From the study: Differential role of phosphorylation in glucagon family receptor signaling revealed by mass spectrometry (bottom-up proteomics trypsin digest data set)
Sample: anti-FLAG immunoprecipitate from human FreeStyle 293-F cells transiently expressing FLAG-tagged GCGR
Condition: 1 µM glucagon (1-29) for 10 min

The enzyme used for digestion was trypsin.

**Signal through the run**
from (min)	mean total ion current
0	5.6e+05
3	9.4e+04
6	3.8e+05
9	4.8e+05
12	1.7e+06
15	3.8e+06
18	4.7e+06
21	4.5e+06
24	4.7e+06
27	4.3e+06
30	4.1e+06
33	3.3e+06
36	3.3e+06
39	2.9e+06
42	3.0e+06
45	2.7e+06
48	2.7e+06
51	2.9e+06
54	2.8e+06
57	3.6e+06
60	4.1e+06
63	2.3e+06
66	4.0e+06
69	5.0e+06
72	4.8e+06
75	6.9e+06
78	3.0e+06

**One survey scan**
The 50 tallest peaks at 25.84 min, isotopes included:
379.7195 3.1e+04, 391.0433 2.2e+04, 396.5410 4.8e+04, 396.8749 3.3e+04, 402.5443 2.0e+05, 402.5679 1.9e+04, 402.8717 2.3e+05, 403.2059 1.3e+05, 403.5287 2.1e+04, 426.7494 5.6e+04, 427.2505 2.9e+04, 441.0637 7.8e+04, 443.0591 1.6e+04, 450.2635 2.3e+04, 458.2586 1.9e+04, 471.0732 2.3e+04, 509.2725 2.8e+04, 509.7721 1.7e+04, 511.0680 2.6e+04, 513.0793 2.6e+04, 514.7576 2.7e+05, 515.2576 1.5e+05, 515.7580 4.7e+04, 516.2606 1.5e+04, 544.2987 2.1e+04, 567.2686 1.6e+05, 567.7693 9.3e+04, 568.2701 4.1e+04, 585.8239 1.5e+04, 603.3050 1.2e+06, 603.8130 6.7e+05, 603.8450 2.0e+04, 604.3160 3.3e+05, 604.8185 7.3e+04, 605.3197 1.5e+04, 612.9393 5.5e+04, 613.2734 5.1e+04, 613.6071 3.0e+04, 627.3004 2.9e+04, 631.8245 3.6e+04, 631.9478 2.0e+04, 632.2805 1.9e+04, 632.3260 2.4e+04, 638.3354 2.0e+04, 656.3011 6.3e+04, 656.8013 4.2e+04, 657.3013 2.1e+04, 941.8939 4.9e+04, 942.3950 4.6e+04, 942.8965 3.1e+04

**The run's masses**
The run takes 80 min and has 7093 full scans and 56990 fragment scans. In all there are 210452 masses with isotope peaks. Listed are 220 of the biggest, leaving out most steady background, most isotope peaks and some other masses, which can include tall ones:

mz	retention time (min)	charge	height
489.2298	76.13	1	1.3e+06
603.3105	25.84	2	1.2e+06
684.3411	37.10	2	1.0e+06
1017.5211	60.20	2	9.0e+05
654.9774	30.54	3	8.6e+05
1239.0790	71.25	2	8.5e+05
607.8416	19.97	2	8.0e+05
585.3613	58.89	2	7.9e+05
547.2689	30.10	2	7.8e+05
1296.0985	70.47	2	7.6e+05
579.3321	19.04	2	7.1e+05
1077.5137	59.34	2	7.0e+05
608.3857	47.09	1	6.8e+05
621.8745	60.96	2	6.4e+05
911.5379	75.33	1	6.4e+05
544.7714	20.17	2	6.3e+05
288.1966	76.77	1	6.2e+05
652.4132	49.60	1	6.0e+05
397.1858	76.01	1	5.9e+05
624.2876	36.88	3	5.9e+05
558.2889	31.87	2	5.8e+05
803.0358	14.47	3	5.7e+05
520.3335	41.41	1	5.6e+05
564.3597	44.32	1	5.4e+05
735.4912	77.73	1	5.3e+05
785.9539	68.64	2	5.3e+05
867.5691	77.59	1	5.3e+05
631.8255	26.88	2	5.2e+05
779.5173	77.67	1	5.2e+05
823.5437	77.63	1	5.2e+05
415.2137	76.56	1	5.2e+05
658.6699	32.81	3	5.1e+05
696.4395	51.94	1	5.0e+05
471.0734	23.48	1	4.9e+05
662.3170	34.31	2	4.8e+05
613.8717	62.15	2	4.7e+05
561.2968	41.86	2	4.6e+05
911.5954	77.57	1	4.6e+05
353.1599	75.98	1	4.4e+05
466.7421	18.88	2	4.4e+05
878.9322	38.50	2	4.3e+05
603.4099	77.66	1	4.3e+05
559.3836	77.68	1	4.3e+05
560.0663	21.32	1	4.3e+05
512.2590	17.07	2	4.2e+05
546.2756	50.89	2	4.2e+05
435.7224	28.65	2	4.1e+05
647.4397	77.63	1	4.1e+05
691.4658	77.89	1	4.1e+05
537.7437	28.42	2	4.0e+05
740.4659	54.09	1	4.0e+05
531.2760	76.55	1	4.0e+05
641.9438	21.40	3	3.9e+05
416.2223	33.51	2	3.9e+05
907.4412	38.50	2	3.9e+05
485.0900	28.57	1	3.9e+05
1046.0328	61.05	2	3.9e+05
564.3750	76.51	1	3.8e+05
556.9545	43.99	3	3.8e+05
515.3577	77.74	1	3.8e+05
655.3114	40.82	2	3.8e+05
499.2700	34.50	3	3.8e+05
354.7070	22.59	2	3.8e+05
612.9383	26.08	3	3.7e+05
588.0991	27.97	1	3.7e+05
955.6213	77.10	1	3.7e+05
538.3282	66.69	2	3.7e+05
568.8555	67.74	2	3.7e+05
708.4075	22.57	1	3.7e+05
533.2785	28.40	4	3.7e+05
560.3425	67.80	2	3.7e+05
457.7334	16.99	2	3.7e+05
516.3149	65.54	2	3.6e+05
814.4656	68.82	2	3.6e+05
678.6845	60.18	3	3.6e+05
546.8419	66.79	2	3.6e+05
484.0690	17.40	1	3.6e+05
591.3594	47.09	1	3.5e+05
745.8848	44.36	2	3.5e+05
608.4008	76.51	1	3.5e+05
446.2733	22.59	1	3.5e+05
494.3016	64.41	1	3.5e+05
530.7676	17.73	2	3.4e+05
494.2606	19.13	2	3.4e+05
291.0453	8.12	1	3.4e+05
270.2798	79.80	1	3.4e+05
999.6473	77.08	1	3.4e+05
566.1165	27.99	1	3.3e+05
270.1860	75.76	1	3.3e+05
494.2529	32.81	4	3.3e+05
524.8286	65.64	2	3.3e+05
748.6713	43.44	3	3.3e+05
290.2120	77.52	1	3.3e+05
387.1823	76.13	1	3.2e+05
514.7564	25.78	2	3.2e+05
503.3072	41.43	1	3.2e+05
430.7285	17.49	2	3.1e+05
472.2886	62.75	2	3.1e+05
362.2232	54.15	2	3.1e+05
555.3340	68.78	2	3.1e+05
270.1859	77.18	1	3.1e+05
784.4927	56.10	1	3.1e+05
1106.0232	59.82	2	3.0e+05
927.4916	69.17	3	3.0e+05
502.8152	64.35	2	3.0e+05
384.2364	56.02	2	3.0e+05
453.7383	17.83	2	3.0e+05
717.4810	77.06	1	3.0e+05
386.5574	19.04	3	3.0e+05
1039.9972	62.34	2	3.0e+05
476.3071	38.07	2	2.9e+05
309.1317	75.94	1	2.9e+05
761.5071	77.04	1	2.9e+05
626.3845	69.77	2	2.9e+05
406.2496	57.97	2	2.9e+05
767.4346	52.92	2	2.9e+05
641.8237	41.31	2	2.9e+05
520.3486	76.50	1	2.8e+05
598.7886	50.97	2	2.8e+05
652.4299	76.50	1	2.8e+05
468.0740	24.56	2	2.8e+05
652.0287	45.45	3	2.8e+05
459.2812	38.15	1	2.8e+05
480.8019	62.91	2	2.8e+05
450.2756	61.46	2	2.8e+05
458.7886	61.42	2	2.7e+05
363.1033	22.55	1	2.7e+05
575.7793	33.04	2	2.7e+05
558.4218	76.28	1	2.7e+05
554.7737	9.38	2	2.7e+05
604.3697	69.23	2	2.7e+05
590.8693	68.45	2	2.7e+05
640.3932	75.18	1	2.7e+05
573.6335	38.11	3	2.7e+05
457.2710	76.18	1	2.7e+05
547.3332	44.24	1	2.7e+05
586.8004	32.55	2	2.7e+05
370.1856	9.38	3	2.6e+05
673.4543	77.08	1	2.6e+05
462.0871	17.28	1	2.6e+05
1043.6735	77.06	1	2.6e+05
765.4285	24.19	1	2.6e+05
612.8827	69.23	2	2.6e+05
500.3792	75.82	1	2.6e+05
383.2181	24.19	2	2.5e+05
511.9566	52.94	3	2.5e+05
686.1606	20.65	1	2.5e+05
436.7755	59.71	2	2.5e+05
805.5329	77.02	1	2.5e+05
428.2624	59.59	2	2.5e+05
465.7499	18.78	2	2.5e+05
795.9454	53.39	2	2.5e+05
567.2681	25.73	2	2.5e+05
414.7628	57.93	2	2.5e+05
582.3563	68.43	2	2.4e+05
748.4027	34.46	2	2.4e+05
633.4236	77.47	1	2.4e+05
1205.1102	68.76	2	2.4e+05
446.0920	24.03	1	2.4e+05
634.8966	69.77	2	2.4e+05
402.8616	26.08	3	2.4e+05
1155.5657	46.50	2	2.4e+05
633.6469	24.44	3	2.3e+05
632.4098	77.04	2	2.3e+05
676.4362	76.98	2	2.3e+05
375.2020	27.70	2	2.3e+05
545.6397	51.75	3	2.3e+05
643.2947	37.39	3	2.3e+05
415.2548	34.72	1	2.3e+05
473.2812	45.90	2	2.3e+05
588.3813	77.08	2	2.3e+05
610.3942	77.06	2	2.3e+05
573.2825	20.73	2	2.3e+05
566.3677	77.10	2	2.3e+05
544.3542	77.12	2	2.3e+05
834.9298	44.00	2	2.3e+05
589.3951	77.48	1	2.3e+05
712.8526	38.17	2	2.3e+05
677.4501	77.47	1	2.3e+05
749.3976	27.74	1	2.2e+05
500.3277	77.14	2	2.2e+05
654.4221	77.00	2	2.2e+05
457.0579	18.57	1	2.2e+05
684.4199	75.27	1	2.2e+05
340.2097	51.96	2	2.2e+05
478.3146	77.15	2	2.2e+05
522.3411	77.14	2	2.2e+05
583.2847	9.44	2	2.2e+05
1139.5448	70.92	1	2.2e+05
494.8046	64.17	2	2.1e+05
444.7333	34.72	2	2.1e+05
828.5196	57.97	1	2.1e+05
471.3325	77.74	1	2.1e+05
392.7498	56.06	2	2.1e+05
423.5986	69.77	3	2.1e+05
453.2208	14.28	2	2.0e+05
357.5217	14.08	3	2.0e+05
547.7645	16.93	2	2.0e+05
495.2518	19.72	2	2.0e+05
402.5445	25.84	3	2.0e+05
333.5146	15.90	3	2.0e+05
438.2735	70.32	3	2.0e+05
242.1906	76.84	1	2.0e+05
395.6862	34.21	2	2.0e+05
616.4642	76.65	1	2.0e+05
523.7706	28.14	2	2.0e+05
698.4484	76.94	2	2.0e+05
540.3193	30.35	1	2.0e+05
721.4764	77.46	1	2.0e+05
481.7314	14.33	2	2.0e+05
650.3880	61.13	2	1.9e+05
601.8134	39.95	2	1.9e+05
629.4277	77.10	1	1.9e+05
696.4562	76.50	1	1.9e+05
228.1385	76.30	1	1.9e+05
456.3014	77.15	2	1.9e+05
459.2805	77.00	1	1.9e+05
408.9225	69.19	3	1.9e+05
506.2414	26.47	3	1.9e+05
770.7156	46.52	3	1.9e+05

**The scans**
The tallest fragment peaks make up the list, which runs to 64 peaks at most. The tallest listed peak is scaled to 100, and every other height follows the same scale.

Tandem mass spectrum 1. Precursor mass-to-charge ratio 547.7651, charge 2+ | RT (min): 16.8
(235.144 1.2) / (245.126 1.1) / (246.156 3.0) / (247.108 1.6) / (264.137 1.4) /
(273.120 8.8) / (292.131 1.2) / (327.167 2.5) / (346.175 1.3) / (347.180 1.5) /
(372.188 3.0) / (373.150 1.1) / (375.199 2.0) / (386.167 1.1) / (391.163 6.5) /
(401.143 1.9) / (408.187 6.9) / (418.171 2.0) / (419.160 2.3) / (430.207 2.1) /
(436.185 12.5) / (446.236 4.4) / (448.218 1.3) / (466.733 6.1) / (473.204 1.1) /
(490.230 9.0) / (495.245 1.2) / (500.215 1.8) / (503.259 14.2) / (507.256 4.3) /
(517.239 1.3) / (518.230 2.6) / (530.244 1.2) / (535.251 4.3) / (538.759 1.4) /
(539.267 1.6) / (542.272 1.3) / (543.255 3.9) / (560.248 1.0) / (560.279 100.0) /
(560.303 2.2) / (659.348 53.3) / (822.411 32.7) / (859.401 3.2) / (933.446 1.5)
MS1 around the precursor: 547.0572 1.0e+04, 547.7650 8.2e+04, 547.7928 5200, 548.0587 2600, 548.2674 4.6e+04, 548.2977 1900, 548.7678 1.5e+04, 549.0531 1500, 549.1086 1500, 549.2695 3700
Annotation:
246.156  y2
375.199  y3
446.236  y4
503.259  y5
560.279  y6
659.348  y7
822.411  y8
273.120  b3
436.185  b4
535.251  b5
542.272  y6-H2O
543.255  y6-NH3
933.446  y9-NH3
466.733  y9-H2O++
495.245  y10-H2O++
418.171  b4-H2O
419.160  b4-NH3
517.239  b5-H2O
518.230  b5-NH3
245.126  a3
408.187  a4
507.256  a5
538.759  parent-H2O++
264.137  int. QY-CO
292.131  int. QY
448.218  int. GQYV
Best candidate: SGQYVGGAEAR
Estimated probability: 0.99
Other possibilities: n/a

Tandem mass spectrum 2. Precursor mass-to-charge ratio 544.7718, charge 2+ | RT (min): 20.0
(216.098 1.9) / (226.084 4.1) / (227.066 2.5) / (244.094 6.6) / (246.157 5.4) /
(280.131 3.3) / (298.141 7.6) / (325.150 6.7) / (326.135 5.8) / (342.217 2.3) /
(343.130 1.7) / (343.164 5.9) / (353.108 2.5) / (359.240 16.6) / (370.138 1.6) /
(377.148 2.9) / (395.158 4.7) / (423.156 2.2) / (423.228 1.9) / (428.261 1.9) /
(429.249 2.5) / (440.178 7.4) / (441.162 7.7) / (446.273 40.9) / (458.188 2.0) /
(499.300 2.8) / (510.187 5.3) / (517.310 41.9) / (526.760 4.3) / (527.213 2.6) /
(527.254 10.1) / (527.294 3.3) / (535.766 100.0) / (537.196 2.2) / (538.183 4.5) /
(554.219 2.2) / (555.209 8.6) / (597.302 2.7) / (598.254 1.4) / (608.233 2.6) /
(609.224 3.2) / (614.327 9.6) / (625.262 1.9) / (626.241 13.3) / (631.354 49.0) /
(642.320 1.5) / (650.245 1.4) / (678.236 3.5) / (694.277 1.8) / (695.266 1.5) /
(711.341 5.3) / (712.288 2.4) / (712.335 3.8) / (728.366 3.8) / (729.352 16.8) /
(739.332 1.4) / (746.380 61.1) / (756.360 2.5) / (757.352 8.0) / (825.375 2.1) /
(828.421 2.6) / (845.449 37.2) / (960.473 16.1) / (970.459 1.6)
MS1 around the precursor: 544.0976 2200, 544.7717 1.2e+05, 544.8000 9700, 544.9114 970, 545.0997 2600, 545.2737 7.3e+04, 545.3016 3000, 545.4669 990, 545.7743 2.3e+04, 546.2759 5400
Annotation:
246.157  y2
359.240  y3
446.273  y4
517.310  y5
631.354  y6
746.380  y7
845.449  y8
423.228  y8++
960.473  y9
244.094  b2
343.164  b3
458.188  b4
342.217  y3-NH3
428.261  y4-H2O
429.249  y4-NH3
499.300  y5-H2O
614.327  y6-NH3
728.366  y7-H2O
729.352  y7-NH3
828.421  y8-NH3
226.084  b2-H2O
227.066  b2-NH3
325.150  b3-H2O
326.135  b3-NH3
440.178  b4-H2O
441.162  b4-NH3
554.219  b5-H2O
555.209  b5-NH3
625.262  b6-H2O
626.241  b6-NH3
712.288  b7-H2O
825.375  b8-H2O
216.098  a2
535.766  parent-H2O++
Best candidate: QDVDNASLAR
Estimated probability: 0.99
Other possibilities: n/a

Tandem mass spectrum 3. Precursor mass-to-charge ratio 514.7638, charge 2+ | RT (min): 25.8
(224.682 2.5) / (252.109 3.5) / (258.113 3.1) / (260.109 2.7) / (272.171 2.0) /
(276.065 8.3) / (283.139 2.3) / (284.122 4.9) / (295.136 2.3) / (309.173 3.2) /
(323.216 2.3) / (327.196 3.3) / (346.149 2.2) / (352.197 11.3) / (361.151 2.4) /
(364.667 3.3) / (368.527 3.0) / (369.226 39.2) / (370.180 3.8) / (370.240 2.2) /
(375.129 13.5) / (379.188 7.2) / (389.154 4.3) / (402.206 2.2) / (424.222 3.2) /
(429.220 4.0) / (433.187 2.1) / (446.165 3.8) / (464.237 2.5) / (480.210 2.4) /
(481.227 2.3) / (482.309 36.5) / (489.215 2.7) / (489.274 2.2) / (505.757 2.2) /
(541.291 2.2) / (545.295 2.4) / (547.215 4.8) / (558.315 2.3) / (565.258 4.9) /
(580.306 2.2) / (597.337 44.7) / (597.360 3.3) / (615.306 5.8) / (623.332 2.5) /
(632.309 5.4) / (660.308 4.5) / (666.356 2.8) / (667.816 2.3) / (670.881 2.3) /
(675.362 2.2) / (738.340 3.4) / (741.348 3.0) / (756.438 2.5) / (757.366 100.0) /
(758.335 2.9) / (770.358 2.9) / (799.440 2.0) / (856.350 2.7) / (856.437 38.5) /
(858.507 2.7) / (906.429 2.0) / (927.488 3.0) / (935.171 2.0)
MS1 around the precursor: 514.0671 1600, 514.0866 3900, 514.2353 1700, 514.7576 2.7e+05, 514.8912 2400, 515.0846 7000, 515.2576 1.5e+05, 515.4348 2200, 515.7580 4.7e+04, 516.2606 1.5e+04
Annotation:
272.171  y2
369.226  y3
482.309  y4
597.337  y5
379.188  y6++
856.437  y7
927.488  y8
464.237  y8++
547.215  b5
660.308  b6
757.366  b7
352.197  y3-NH3
580.306  y5-NH3
370.180  y6-H2O++
632.309  a6
505.757  parent-H2O++
260.109  int. VC(+57.02)
276.065  int. C(+57.02)D
Best candidate: TAVC(+57.02)DIPPR
Estimated probability: 0.99
Other possibilities: n/a

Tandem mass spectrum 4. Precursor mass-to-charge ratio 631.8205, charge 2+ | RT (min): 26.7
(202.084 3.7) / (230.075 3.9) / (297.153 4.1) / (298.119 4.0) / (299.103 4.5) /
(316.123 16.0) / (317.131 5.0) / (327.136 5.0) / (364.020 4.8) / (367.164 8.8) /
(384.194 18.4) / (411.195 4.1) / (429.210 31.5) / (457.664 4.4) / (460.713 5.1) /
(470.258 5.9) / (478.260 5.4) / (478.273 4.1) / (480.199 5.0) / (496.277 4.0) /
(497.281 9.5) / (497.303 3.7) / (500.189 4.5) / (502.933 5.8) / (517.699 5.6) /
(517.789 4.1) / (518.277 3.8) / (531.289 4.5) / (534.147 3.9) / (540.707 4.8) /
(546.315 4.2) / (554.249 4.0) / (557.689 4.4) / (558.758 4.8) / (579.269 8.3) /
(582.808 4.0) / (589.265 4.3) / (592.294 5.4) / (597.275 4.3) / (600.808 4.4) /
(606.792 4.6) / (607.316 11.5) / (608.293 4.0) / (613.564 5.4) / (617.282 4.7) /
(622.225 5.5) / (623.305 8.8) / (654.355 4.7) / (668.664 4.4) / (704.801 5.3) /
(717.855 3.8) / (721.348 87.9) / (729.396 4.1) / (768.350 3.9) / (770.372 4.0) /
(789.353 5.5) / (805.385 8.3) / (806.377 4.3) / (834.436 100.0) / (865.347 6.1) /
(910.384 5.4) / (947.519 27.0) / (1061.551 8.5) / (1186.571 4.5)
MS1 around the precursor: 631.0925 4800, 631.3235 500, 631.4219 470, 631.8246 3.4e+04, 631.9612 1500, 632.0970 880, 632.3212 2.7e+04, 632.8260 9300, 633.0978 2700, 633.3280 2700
Annotation:
478.260  y4
607.316  y5
721.348  y6
834.436  y7
947.519  y8
1061.551  y9
531.289  y9++
202.084  b2
316.123  b3
429.210  b4
298.119  b3-H2O
299.103  b3-NH3
411.195  b4-H2O
768.350  b7-NH3
623.305  parent-NH3++
Best candidate: SNNIINETTTR
Estimated probability: 0.99
Other possibilities: n/a

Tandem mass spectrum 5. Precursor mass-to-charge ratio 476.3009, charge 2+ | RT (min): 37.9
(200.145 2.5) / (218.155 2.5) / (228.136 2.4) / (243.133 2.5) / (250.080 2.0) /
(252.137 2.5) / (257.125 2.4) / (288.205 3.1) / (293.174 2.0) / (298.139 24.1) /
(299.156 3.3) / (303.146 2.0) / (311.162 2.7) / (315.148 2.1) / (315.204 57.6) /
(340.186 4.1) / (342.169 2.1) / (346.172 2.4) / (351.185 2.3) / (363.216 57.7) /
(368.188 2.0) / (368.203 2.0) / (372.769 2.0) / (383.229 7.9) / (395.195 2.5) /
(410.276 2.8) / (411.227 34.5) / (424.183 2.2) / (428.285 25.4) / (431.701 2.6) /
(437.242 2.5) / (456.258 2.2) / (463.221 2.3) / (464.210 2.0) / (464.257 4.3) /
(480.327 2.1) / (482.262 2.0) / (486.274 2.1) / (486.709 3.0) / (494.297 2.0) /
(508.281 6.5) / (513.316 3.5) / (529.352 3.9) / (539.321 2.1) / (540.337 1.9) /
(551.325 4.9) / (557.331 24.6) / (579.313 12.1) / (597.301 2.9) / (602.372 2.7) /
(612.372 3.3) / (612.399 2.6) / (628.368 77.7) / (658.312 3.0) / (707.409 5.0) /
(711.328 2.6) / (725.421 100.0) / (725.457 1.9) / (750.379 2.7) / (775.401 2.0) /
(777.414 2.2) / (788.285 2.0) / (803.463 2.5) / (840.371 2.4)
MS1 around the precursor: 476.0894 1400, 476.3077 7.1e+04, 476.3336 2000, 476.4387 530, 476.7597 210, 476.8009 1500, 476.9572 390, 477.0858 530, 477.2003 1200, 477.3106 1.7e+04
Annotation:
315.204  y3
428.285  y4
557.331  y5
628.368  y6
725.421  y7
363.216  y7++
410.276  y4-H2O
539.321  y5-H2O
707.409  y7-H2O
243.133  int. EL
298.139  int. PAE
340.186  int. ELP
411.227  int. LPAE
508.281  int. PAELP
579.313  int. PAELPA
Best candidate: LLPAELPAK
Estimated probability: 0.99
Other possibilities: n/a

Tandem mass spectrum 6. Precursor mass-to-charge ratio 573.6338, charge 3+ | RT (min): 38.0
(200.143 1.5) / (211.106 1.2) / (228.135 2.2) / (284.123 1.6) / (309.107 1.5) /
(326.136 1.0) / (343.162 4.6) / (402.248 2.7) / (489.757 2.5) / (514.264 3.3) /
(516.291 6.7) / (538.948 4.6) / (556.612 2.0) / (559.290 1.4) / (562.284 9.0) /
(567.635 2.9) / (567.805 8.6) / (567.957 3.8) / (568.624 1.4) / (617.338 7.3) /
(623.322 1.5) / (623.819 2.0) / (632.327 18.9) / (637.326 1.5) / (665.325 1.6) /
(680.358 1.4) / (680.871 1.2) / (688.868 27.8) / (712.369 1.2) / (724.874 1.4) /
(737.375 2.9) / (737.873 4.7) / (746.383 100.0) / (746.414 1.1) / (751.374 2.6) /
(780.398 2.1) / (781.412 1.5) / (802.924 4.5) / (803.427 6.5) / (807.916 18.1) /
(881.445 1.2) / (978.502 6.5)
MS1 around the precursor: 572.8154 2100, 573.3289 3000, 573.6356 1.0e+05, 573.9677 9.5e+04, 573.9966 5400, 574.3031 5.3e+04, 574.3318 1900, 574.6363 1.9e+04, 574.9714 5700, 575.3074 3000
Annotation:
402.248  y3
516.291  y4
617.338  y5
780.398  y6
881.445  y7
978.502  y8
489.757  y8++
567.805  y9++
632.327  y10++
688.868  y11++
746.383  y12++
802.924  y13++
228.135  b2
343.162  b3
559.290  y9-NH3++
623.322  y10-H2O++
623.819  y10-NH3++
680.358  y11-NH3++
737.375  y12-H2O++
737.873  y12-NH3++
211.106  b2-NH3
326.136  b3-NH3
567.635  parent-H2O+++
567.957  parent-NH3+++
514.264  int. DIER
803.427  y13++ 13C
Best candidate: NLDIERPTYTNLNR
Estimated probability: 0.99
Other possibilities: n/a

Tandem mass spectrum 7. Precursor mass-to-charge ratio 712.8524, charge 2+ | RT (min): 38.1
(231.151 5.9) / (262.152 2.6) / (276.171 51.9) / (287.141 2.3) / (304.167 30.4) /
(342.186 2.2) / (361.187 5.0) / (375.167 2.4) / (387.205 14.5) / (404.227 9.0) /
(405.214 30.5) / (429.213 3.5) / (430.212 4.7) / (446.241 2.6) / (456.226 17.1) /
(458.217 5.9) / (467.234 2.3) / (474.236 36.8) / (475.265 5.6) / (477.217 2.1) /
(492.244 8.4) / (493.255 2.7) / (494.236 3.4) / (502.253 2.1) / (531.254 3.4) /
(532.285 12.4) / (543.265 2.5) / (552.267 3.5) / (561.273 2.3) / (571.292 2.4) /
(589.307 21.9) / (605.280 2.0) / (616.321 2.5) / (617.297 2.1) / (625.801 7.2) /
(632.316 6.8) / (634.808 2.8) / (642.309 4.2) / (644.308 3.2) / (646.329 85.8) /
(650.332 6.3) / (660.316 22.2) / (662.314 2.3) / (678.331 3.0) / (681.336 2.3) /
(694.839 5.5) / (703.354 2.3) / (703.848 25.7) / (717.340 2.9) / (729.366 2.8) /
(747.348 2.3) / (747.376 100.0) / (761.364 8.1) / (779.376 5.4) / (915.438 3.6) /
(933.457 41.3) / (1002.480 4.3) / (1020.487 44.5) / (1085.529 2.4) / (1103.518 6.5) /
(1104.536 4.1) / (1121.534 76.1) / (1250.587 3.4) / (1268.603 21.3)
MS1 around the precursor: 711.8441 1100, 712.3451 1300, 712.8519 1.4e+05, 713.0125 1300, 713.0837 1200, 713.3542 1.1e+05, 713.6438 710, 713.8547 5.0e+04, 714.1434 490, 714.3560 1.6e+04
Annotation:
262.152  y2
404.227  y4
475.265  y5
532.285  y6
589.307  y7
646.329  y8
747.376  y9
933.457  y10
467.234  y10++
1020.487  y11
1121.534  y12
561.273  y12++
1268.603  y13
634.808  y13++
304.167  b2
405.214  b3
492.244  b4
678.331  b5
779.376  b6
1250.587  b13
571.292  y7-H2O
729.366  y9-H2O
915.438  y10-H2O
1002.480  y11-H2O
1103.518  y12-H2O
552.267  y12-H2O++
625.801  y13-H2O++
387.205  b3-H2O
474.236  b4-H2O
660.316  b5-H2O
761.364  b6-H2O
276.171  a2
650.332  a5
703.848  parent-H2O++
375.167  int. TSW
Best candidate: (+57.02)-VFTSWTGGGAAASR
Estimated probability: 0.85
Other possibilities: n/a

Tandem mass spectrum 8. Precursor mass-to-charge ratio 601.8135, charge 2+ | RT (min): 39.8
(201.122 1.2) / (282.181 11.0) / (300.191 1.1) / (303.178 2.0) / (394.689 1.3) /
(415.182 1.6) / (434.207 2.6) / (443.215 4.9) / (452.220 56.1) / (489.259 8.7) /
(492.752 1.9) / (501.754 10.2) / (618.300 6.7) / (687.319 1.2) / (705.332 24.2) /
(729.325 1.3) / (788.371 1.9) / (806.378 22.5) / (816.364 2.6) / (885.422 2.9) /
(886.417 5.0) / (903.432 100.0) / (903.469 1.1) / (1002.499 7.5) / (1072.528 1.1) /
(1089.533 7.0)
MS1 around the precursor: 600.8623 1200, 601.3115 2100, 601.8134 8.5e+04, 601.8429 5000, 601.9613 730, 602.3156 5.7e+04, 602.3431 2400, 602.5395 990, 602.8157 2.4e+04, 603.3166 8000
Annotation:
303.178  y2
489.259  y3
618.300  y4
705.332  y5
806.378  y6
903.432  y7
452.220  y7++
1002.499  y8
501.754  y8++
1089.533  y9
201.122  b2
300.191  b3
687.319  y5-H2O
788.371  y6-H2O
394.689  y6-H2O++
885.422  y7-H2O
443.215  y7-H2O++
492.752  y8-H2O++
282.181  b3-H2O
415.182  int. PTSE
729.325  int. PTSEWQ
Best candidate: LSVPTSEWQR
Estimated probability: 0.99
Other possibilities: n/a

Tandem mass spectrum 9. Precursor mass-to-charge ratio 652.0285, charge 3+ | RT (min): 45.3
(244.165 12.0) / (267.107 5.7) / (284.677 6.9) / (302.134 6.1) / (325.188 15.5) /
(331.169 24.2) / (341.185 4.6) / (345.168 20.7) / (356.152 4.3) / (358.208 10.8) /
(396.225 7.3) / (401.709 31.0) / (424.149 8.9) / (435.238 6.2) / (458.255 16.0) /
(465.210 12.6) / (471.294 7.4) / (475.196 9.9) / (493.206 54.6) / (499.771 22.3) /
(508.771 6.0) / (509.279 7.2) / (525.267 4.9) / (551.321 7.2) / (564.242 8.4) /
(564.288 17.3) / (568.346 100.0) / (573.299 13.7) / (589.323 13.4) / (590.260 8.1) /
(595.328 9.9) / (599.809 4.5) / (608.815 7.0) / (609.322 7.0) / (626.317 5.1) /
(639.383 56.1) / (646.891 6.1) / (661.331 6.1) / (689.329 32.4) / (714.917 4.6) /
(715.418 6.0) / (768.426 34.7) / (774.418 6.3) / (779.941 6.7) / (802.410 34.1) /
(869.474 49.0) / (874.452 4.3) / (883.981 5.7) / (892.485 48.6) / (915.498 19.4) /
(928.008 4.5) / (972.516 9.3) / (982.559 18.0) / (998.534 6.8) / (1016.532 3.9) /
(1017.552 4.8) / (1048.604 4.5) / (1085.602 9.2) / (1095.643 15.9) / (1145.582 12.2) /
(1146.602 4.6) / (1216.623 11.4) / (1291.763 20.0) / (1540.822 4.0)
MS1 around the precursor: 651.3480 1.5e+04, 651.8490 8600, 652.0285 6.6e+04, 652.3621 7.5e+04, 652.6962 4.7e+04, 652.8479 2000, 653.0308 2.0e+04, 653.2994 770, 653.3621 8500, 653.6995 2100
Annotation:
244.165  y2
358.208  y3
471.294  y4
568.346  y5
284.677  y5++
639.383  y6
768.426  y7
869.474  y8
435.238  y8++
982.559  y9
1095.643  y10
1291.763  y12
714.917  y13++
892.485  y16++
595.328  y16+++
928.008  y17++
972.516  b9
1085.602  b10
341.185  y3-NH3
551.321  y5-NH3
267.107  int. EH
302.134  int. TEA
325.188  int. PLN
396.225  int. APLN
493.206  int. PEEH
590.260  int. PEEHP
689.329  int. PEEHPV
715.418  y13++ 13C
Best candidate: VAPEEHPVLLTEAPLNPK
Estimated probability: 0.99
Other possibilities: n/a

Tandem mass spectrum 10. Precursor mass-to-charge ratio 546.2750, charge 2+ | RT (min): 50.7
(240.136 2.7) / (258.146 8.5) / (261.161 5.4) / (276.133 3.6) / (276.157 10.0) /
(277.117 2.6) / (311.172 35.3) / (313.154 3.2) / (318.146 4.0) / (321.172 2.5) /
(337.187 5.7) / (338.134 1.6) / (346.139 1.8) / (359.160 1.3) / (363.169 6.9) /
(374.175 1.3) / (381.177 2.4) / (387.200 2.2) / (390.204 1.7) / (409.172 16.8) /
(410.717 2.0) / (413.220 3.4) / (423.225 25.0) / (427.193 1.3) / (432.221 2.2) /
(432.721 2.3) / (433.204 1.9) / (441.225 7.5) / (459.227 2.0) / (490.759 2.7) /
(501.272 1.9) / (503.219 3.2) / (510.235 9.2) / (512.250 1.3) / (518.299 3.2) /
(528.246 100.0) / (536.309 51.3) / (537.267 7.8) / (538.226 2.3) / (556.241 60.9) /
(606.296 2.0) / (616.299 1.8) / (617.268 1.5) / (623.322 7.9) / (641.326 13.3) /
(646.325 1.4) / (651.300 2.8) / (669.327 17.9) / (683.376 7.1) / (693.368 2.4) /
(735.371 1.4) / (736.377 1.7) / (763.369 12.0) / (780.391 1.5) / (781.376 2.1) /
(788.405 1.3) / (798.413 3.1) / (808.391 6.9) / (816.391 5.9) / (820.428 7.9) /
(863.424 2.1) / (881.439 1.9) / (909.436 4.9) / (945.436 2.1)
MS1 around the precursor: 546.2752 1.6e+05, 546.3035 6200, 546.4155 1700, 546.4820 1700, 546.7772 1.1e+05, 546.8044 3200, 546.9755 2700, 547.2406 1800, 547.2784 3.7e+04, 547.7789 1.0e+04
Annotation:
276.157  y2
423.225  y3
536.309  y4
556.241  b5
669.327  b6
816.391  b7
945.436  b8
258.146  y2-H2O
518.299  y4-H2O
538.226  b5-H2O
528.246  a5
641.326  a6
537.267  parent-H2O++
390.204  int. LFE
Best candidate: SPEQNLFEK
Estimated probability: 0.75
Other possibilities: n/a

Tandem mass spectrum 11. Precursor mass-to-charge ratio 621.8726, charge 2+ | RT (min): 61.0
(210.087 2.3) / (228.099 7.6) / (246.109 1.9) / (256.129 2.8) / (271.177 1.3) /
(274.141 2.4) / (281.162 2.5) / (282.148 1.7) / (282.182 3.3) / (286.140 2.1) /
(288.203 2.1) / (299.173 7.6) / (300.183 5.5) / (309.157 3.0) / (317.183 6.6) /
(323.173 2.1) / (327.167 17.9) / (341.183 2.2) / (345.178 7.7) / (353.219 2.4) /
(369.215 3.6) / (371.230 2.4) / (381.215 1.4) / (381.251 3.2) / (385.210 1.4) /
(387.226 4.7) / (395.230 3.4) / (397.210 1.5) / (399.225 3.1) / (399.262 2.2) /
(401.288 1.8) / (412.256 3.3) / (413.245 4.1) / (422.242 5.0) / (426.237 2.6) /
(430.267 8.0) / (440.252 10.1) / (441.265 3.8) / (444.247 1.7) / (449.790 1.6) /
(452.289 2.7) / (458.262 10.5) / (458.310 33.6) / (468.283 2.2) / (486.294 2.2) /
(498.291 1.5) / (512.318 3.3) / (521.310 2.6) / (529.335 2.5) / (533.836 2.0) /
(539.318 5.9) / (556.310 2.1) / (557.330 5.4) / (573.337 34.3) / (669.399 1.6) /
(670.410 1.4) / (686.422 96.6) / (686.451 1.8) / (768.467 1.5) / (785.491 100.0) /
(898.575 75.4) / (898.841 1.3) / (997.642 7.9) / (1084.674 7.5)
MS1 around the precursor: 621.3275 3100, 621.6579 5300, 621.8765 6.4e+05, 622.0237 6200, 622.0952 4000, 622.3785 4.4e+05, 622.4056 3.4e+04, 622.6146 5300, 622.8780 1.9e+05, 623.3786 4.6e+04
Annotation:
288.203  y2
401.288  y3
458.310  y4
573.337  y5
686.422  y6
785.491  y7
898.575  y8
449.790  y8++
997.642  y9
1084.674  y10
246.109  b3
345.178  b4
458.262  b5
557.330  b6
670.410  b7
271.177  y2-NH3
556.310  y5-NH3
669.399  y6-NH3
768.467  y7-NH3
533.836  y10-H2O++
228.099  b3-H2O
327.167  b4-H2O
440.252  b5-H2O
539.318  b6-H2O
317.183  a4
430.267  a5
529.335  a6
256.129  int. SSV-H2O
274.141  int. SSV
286.140  int. IDG
385.210  int. VIDG
387.226  int. SSVL
399.225  int. IDGL
399.262  int. SVLV
Best candidate: ASSVLVIDGLLR
Estimated probability: 0.99
Other possibilities: n/a

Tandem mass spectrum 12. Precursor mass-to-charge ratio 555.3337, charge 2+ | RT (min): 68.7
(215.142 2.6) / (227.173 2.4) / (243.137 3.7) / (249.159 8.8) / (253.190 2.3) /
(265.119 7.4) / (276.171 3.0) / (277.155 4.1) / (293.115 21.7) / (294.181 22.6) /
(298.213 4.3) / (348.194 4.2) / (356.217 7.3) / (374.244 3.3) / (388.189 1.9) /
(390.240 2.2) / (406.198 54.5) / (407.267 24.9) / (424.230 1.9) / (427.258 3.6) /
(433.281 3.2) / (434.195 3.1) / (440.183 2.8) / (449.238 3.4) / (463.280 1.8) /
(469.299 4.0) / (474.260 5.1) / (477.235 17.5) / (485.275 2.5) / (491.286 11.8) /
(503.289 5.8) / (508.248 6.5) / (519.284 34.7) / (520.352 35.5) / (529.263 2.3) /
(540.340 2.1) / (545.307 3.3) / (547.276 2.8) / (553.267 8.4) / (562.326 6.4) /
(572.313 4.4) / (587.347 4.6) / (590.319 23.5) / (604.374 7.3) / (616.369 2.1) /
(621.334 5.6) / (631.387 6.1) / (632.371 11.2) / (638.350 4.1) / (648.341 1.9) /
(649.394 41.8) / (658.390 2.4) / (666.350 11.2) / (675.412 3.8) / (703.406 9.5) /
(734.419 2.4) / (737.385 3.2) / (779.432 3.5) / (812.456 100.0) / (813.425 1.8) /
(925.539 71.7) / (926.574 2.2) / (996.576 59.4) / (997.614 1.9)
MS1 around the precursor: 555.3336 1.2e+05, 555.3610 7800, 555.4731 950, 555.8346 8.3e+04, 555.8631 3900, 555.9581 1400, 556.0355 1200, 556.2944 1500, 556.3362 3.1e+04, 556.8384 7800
Annotation:
294.181  y2
407.267  y3
520.352  y4
649.394  y5
812.456  y6
925.539  y7
463.280  y7++
996.576  y8
298.213  b3
590.319  b5
703.406  b6
276.171  y2-H2O
277.155  y2-NH3
390.240  y3-NH3
631.387  y5-H2O
632.371  y5-NH3
572.313  b5-H2O
562.326  a5
675.412  a6
265.119  int. YE-CO
293.115  int. YE
348.194  int. AIY
356.217  int. ELL
374.244  int. LLF
388.189  int. IYE-H2O
406.198  int. IYE
477.235  int. AIYE
503.289  int. ELLF
519.284  int. IYEL
Best candidate: IAIYELLFK
Estimated probability: 0.99
Other possibilities: n/a

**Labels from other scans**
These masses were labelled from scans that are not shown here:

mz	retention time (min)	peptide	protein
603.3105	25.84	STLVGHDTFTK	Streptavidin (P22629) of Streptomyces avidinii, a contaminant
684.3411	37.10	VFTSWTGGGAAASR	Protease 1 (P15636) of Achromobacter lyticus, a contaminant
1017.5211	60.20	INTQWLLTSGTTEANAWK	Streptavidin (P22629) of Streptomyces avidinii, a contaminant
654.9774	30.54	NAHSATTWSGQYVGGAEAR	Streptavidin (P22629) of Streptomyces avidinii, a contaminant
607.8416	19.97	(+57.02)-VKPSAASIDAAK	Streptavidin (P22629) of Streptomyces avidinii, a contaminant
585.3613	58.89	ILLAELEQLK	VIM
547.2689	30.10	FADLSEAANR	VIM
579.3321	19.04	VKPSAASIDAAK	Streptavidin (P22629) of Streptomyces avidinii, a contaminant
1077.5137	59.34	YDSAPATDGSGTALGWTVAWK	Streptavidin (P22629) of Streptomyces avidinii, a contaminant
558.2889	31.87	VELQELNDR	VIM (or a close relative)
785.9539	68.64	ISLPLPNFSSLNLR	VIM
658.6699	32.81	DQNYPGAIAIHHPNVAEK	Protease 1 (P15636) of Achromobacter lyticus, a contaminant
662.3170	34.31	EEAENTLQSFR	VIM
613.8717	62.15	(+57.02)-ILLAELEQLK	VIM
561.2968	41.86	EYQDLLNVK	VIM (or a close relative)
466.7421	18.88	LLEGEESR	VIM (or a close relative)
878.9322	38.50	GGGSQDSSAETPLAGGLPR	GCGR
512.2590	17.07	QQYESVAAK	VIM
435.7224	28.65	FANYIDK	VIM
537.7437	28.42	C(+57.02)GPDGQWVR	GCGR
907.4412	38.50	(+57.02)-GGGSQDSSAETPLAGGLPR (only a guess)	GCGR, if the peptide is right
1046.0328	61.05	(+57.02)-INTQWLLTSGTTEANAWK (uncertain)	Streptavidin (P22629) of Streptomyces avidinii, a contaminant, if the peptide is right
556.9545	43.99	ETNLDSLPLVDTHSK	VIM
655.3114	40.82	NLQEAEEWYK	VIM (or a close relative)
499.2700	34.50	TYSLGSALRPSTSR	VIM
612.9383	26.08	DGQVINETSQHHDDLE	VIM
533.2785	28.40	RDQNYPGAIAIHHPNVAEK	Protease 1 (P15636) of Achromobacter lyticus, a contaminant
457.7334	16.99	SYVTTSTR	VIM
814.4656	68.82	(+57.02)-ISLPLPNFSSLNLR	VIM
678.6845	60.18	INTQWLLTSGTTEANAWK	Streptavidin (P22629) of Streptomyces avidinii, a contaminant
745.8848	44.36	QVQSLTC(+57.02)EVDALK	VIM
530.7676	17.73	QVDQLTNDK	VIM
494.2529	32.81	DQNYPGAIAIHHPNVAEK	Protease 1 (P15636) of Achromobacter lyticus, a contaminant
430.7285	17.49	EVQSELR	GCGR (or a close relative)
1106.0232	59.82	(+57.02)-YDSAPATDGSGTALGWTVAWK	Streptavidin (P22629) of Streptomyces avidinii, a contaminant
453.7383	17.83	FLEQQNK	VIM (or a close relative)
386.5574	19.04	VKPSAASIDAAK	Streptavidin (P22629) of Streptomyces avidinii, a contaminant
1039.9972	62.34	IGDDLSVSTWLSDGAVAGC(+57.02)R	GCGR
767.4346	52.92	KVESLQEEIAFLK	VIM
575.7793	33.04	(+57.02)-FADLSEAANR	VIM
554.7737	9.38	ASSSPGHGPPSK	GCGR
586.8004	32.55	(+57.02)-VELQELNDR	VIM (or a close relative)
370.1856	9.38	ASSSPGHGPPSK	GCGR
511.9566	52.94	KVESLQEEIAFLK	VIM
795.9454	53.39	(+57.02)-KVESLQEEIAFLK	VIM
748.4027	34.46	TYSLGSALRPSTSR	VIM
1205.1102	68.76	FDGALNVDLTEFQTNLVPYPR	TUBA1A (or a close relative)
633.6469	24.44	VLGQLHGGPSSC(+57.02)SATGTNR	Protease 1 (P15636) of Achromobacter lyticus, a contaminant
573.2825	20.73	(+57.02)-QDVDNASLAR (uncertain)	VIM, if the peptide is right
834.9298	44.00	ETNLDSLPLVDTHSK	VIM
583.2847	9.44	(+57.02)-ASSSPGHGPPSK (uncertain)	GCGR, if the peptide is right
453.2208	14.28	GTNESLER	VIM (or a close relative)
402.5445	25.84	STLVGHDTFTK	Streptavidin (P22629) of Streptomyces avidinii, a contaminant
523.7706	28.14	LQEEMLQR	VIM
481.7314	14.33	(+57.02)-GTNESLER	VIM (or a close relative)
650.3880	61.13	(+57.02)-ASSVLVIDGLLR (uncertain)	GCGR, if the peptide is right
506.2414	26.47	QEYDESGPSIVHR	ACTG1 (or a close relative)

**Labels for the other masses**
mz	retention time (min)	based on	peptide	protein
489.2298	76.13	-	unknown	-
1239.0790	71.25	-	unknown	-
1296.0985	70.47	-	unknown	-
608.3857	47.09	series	probably a PEG-type polymer or detergent, in a series 44.026 Da apart in neutral mass	-
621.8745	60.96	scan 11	ASSVLVIDGLLR	GCGR
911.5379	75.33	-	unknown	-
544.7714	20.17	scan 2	QDVDNASLAR	VIM
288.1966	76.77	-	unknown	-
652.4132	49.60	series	probably a PEG-type polymer or detergent, in a series 44.026 Da apart in neutral mass	-
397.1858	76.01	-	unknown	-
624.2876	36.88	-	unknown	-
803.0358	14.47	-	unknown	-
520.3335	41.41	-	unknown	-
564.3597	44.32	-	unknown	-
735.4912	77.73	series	probably a PEG-type polymer or detergent, in a series 44.026 Da apart in neutral mass	-
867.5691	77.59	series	probably a PEG-type polymer or detergent, in a series 44.026 Da apart in neutral mass	-
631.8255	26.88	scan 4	SNNIINETTTR	SMC4
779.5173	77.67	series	probably a PEG-type polymer or detergent, in a series 44.026 Da apart in neutral mass	-
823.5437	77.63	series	probably a PEG-type polymer or detergent, in a series 44.026 Da apart in neutral mass	-
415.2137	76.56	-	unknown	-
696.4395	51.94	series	probably a PEG-type polymer or detergent, in a series 44.026 Da apart in neutral mass	-
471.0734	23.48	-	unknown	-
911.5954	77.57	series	probably a PEG-type polymer or detergent, in a series 44.026 Da apart in neutral mass	-
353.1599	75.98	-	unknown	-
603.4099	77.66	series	probably a PEG-type polymer or detergent, in a series 44.026 Da apart in neutral mass	-
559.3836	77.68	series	probably a PEG-type polymer or detergent, in a series 44.026 Da apart in neutral mass	-
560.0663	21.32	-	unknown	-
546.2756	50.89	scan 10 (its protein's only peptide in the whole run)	SPEQNLFEK (uncertain)	PANX2, if the peptide is right (rests on one peptide)
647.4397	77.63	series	probably a PEG-type polymer or detergent, in a series 44.026 Da apart in neutral mass	-
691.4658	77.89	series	probably a PEG-type polymer or detergent, in a series 44.026 Da apart in neutral mass	-
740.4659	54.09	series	probably a PEG-type polymer or detergent, in a series 44.026 Da apart in neutral mass	-
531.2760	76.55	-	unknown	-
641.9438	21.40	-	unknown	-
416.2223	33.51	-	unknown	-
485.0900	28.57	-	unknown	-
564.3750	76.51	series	probably a PEG-type polymer or detergent, in a series 44.026 Da apart in neutral mass	-
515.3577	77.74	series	probably a PEG-type polymer or detergent, in a series 44.026 Da apart in neutral mass	-
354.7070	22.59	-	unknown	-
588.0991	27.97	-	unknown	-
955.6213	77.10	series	probably a PEG-type polymer or detergent, in a series 44.026 Da apart in neutral mass	-
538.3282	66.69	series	probably a PEG-type polymer or detergent, in a series 44.026 Da apart in neutral mass	-
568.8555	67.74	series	probably a PEG-type polymer or detergent, in a series 44.026 Da apart in neutral mass	-
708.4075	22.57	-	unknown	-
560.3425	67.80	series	probably a PEG-type polymer or detergent, in a series 44.026 Da apart in neutral mass	-
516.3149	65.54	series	probably a PEG-type polymer or detergent, in a series 44.026 Da apart in neutral mass	-
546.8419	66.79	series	probably a PEG-type polymer or detergent, in a series 44.026 Da apart in neutral mass	-
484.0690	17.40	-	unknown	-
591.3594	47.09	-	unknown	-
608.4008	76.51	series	probably a PEG-type polymer or detergent, in a series 44.026 Da apart in neutral mass	-
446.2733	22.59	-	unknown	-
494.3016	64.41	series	probably a PEG-type polymer or detergent, in a series 44.026 Da apart in neutral mass	-
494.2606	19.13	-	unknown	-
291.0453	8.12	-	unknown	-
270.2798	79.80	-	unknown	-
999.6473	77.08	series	probably a PEG-type polymer or detergent, in a series 44.026 Da apart in neutral mass	-
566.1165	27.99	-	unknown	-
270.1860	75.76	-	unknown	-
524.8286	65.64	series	probably a PEG-type polymer or detergent, in a series 44.026 Da apart in neutral mass	-
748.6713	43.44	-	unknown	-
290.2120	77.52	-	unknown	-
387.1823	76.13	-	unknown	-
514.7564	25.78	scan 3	TAVC(+57.02)DIPPR	TUBB (or a close relative)
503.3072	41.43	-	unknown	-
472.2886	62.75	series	probably a PEG-type polymer or detergent, in a series 44.026 Da apart in neutral mass	-
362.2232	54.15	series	probably a PEG-type polymer or detergent, in a series 44.026 Da apart in neutral mass	-
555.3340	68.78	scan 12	IAIYELLFK	RPS10
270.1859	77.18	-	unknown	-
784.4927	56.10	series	probably a PEG-type polymer or detergent, in a series 44.026 Da apart in neutral mass	-
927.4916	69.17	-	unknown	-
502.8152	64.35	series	probably a PEG-type polymer or detergent, in a series 44.026 Da apart in neutral mass	-
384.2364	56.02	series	probably a PEG-type polymer or detergent, in a series 44.026 Da apart in neutral mass	-
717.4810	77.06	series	probably a PEG-type polymer or detergent, in a series 44.026 Da apart in neutral mass	-
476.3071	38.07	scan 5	LLPAELPAK	PRKDC
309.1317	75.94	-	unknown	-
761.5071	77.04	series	probably a PEG-type polymer or detergent, in a series 44.026 Da apart in neutral mass	-
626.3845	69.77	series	probably a PEG-type polymer or detergent, in a series 44.026 Da apart in neutral mass	-
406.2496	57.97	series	probably a PEG-type polymer or detergent, in a series 44.026 Da apart in neutral mass	-
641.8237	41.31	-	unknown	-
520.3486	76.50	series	probably a PEG-type polymer or detergent, in a series 44.026 Da apart in neutral mass	-
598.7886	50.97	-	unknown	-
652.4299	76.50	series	probably a PEG-type polymer or detergent, in a series 44.026 Da apart in neutral mass	-
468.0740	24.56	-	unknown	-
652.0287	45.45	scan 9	VAPEEHPVLLTEAPLNPK	ACTG1 (or a close relative)
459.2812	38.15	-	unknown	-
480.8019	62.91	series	probably a PEG-type polymer or detergent, in a series 44.026 Da apart in neutral mass	-
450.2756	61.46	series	probably a PEG-type polymer or detergent, in a series 44.026 Da apart in neutral mass	-
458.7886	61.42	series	probably a PEG-type polymer or detergent, in a series 44.026 Da apart in neutral mass	-
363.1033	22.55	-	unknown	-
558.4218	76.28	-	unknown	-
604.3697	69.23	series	probably a PEG-type polymer or detergent, in a series 44.026 Da apart in neutral mass	-
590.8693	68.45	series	probably a PEG-type polymer or detergent, in a series 44.026 Da apart in neutral mass	-
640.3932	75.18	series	probably a PEG-type polymer or detergent, in a series 44.026 Da apart in neutral mass	-
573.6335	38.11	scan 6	NLDIERPTYTNLNR	TUBA1A (or a close relative)
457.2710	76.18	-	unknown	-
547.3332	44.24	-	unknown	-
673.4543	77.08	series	probably a PEG-type polymer or detergent, in a series 44.026 Da apart in neutral mass	-
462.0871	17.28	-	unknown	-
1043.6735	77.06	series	probably a PEG-type polymer or detergent, in a series 44.026 Da apart in neutral mass	-
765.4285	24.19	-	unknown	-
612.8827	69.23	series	probably a PEG-type polymer or detergent, in a series 44.026 Da apart in neutral mass	-
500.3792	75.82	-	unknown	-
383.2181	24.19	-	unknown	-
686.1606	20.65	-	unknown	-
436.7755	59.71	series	probably a PEG-type polymer or detergent, in a series 44.026 Da apart in neutral mass	-
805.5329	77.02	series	probably a PEG-type polymer or detergent, in a series 44.026 Da apart in neutral mass	-
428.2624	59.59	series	probably a PEG-type polymer or detergent, in a series 44.026 Da apart in neutral mass	-
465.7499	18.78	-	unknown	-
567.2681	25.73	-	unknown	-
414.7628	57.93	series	probably a PEG-type polymer or detergent, in a series 44.026 Da apart in neutral mass	-
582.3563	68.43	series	probably a PEG-type polymer or detergent, in a series 44.026 Da apart in neutral mass	-
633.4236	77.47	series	probably a PEG-type polymer or detergent, in a series 44.026 Da apart in neutral mass	-
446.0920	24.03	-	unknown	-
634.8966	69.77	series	probably a PEG-type polymer or detergent, in a series 44.026 Da apart in neutral mass	-
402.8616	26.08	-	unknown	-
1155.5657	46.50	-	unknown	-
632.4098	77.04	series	probably a PEG-type polymer or detergent, in a series 44.026 Da apart in neutral mass	-
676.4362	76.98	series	probably a PEG-type polymer or detergent, in a series 44.026 Da apart in neutral mass	-
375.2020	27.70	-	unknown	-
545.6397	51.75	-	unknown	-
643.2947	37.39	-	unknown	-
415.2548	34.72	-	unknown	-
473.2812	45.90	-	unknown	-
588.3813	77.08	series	probably a PEG-type polymer or detergent, in a series 44.026 Da apart in neutral mass	-
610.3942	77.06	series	probably a PEG-type polymer or detergent, in a series 44.026 Da apart in neutral mass	-
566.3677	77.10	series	probably a PEG-type polymer or detergent, in a series 44.026 Da apart in neutral mass	-
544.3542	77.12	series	probably a PEG-type polymer or detergent, in a series 44.026 Da apart in neutral mass	-
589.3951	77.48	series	probably a PEG-type polymer or detergent, in a series 44.026 Da apart in neutral mass	-
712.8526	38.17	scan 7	(+57.02)-VFTSWTGGGAAASR	Protease 1 (P15636) of Achromobacter lyticus, a contaminant
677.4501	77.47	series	probably a PEG-type polymer or detergent, in a series 44.026 Da apart in neutral mass	-
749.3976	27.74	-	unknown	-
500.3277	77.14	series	probably a PEG-type polymer or detergent, in a series 44.026 Da apart in neutral mass	-
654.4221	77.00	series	probably a PEG-type polymer or detergent, in a series 44.026 Da apart in neutral mass	-
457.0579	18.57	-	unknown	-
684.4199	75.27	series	probably a PEG-type polymer or detergent, in a series 44.026 Da apart in neutral mass	-
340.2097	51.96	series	probably a PEG-type polymer or detergent, in a series 44.026 Da apart in neutral mass	-
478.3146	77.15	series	probably a PEG-type polymer or detergent, in a series 44.026 Da apart in neutral mass	-
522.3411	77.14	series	probably a PEG-type polymer or detergent, in a series 44.026 Da apart in neutral mass	-
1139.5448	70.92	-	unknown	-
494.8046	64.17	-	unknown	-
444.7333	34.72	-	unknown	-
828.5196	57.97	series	probably a PEG-type polymer or detergent, in a series 44.026 Da apart in neutral mass	-
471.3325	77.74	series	probably a PEG-type polymer or detergent, in a series 44.026 Da apart in neutral mass	-
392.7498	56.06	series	probably a PEG-type polymer or detergent, in a series 44.026 Da apart in neutral mass	-
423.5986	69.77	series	probably a PEG-type polymer or detergent, in a series 44.026 Da apart in neutral mass	-
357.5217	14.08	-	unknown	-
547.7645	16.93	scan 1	SGQYVGGAEAR	Streptavidin (P22629) of Streptomyces avidinii, a contaminant
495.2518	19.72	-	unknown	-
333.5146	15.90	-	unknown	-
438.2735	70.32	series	probably a PEG-type polymer or detergent, in a series 44.026 Da apart in neutral mass	-
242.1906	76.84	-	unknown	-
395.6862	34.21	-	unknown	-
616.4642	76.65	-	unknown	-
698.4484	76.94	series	probably a PEG-type polymer or detergent, in a series 44.026 Da apart in neutral mass	-
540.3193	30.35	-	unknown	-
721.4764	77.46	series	probably a PEG-type polymer or detergent, in a series 44.026 Da apart in neutral mass	-
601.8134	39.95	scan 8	LSVPTSEWQR	-
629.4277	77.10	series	probably a PEG-type polymer or detergent, in a series 44.026 Da apart in neutral mass	-
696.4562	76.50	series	probably a PEG-type polymer or detergent, in a series 44.026 Da apart in neutral mass	-
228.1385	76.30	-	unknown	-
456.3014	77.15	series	probably a PEG-type polymer or detergent, in a series 44.026 Da apart in neutral mass	-
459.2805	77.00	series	probably a PEG-type polymer or detergent, in a series 44.026 Da apart in neutral mass	-
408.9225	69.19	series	probably a PEG-type polymer or detergent, in a series 44.026 Da apart in neutral mass	-
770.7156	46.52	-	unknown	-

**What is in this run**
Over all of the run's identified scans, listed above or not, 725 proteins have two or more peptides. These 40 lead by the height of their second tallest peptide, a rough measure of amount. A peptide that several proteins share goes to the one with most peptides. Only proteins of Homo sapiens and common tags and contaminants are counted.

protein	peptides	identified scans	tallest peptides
Streptavidin (P22629, Streptomyces avidinii), a common contaminant	50	577	1.2e+06 9.0e+05 8.6e+05
Vimentin (VIM, P08670)	84	669	7.9e+05 7.8e+05 6.3e+05
Protease 1 (P15636, Achromobacter lyticus), a common contaminant	44	392	1.0e+06 5.7e+05 5.1e+05
Glucagon receptor (GCGR, P47871)	53	520	6.4e+05 4.3e+05 4.0e+05
Actin, cytoplasmic 2 (ACTG1, P63261)	34	229	2.8e+05 2.5e+05 1.9e+05
Tubulin alpha-1A chain (TUBA1A, Q71U36) (or a close relative)	49	350	2.7e+05 2.4e+05 2.3e+05
Tubulin beta chain (TUBB, P07437)	53	368	3.2e+05 1.7e+05 1.3e+05
Small ribosomal subunit protein eS19 (RPS19, P39019)	11	68	1.6e+05 1.4e+05 1.4e+05
Heat shock 70 kDa protein 1A (HSPA1A, P0DMV8)	55	302	1.4e+05 1.2e+05 1.1e+05
Small ribosomal subunit protein uS13 (RPS18, P62269)	11	69	1.5e+05 1.2e+05 1.2e+05
Myosin light polypeptide 6 (MYL6, P60660)	9	67	1.5e+05 1.2e+05 9.0e+04
Small ribosomal subunit protein eS10 (RPS10, P46783)	19	152	3.1e+05 9.4e+04 6.8e+04
Calmodulin-1 (CALM1, P0DP23)	8	44	1.2e+05 9.4e+04 6.7e+04
Ubiquitin-ribosomal protein eS31 fusion protein (RPS27A, P62979)	9	43	9.9e+04 9.2e+04 6.5e+04
Myosin-9 (MYH9, P35579)	134	674	1.1e+05 8.8e+04 7.9e+04
Tubulin alpha-1B chain (TUBA1B, P68363) (or a close relative)	3	29	1.2e+05 8.8e+04 2100
Single-stranded DNA-binding protein, mitochondrial (SSBP1, Q04837)	13	73	8.8e+04 8.4e+04 5.5e+04
Myosin regulatory light chain 12A (MYL12A, P19105) (or a close relative)	15	94	1.1e+05 8.3e+04 7.3e+04
Histone H2AX (H2AX, P16104) (or a close relative)	10	31	9.0e+04 7.8e+04 6.1e+04
Keratin, type II cytoskeletal 1 (KRT1, P04264), a common contaminant	48	123	1.0e+05 7.5e+04 3.9e+04
Lipoamide acyltransferase component of branched-chain alpha-keto acid dehydrogenase complex, mitochondrial (DBT, P11182)	27	161	7.4e+04 7.4e+04 5.4e+04
Elongation factor 1-alpha 1 (EEF1A1, P68104) (or a close relative)	23	90	8.5e+04 7.0e+04 6.5e+04
ADP/ATP translocase 2 (SLC25A5, P05141)	25	95	8.3e+04 6.6e+04 6.6e+04
Small ribosomal subunit protein eS25 (RPS25, P62851)	4	20	7.5e+04 6.6e+04 6.2e+04
ATP synthase F(1) complex subunit alpha, mitochondrial (ATP5F1A, P25705)	33	108	7.1e+04 6.4e+04 6.3e+04
Methylcrotonoyl-CoA carboxylase beta chain, mitochondrial (MCCC2, Q9HCC0)	46	192	5.8e+04 5.6e+04 5.3e+04
Histone H2B type 1-D (H2BC5, P58876) (or a close relative)	5	31	1.1e+05 5.0e+04 2.6e+04
ATP synthase F(1) complex subunit beta, mitochondrial (ATP5F1B, P06576)	30	120	5.0e+04 4.8e+04 4.8e+04
E3 ubiquitin-protein ligase UBR4 (UBR4, Q5T4S7)	43	58	1.1e+05 4.5e+04 6100
Small ribosomal subunit protein uS7 (RPS5, P46782)	14	46	9.1e+04 4.5e+04 2.9e+04
Dihydrolipoyllysine-residue acetyltransferase component of pyruvate dehydrogenase complex, mitochondrial (DLAT, P10515)	24	99	4.9e+04 4.4e+04 3.8e+04
Protein transport protein Sec61 subunit alpha isoform 1 (SEC61A1, P61619)	12	41	4.7e+04 4.3e+04 3.0e+04
Histone H1.2 (H1-2, P16403)	5	19	4.9e+04 4.2e+04 2.2e+04
Tubulin beta-2B chain (TUBB2B, Q9BVA1)	6	35	4.1e+04 3.9e+04 1.4e+04
Keratin, type I cytoskeletal 9 (KRT9, P35527), a common contaminant	35	113	4.5e+04 3.7e+04 3.0e+04
Tropomyosin alpha-4 chain (TPM4, P67936)	23	65	4.0e+04 3.7e+04 3.6e+04
Heterogeneous nuclear ribonucleoproteins C1/C2 (HNRNPC, P07910)	11	37	4.1e+04 3.7e+04 2.5e+04
Sarcoplasmic/endoplasmic reticulum calcium ATPase 2 (ATP2A2, P16615)	48	196	3.6e+04 3.5e+04 3.3e+04
Exportin-2 (CSE1L, P55060)	38	89	3.6e+04 3.3e+04 1.4e+04
Small ribosomal subunit protein eS7 (RPS7, P62081)	7	18	4.1e+04 3.3e+04 2.2e+04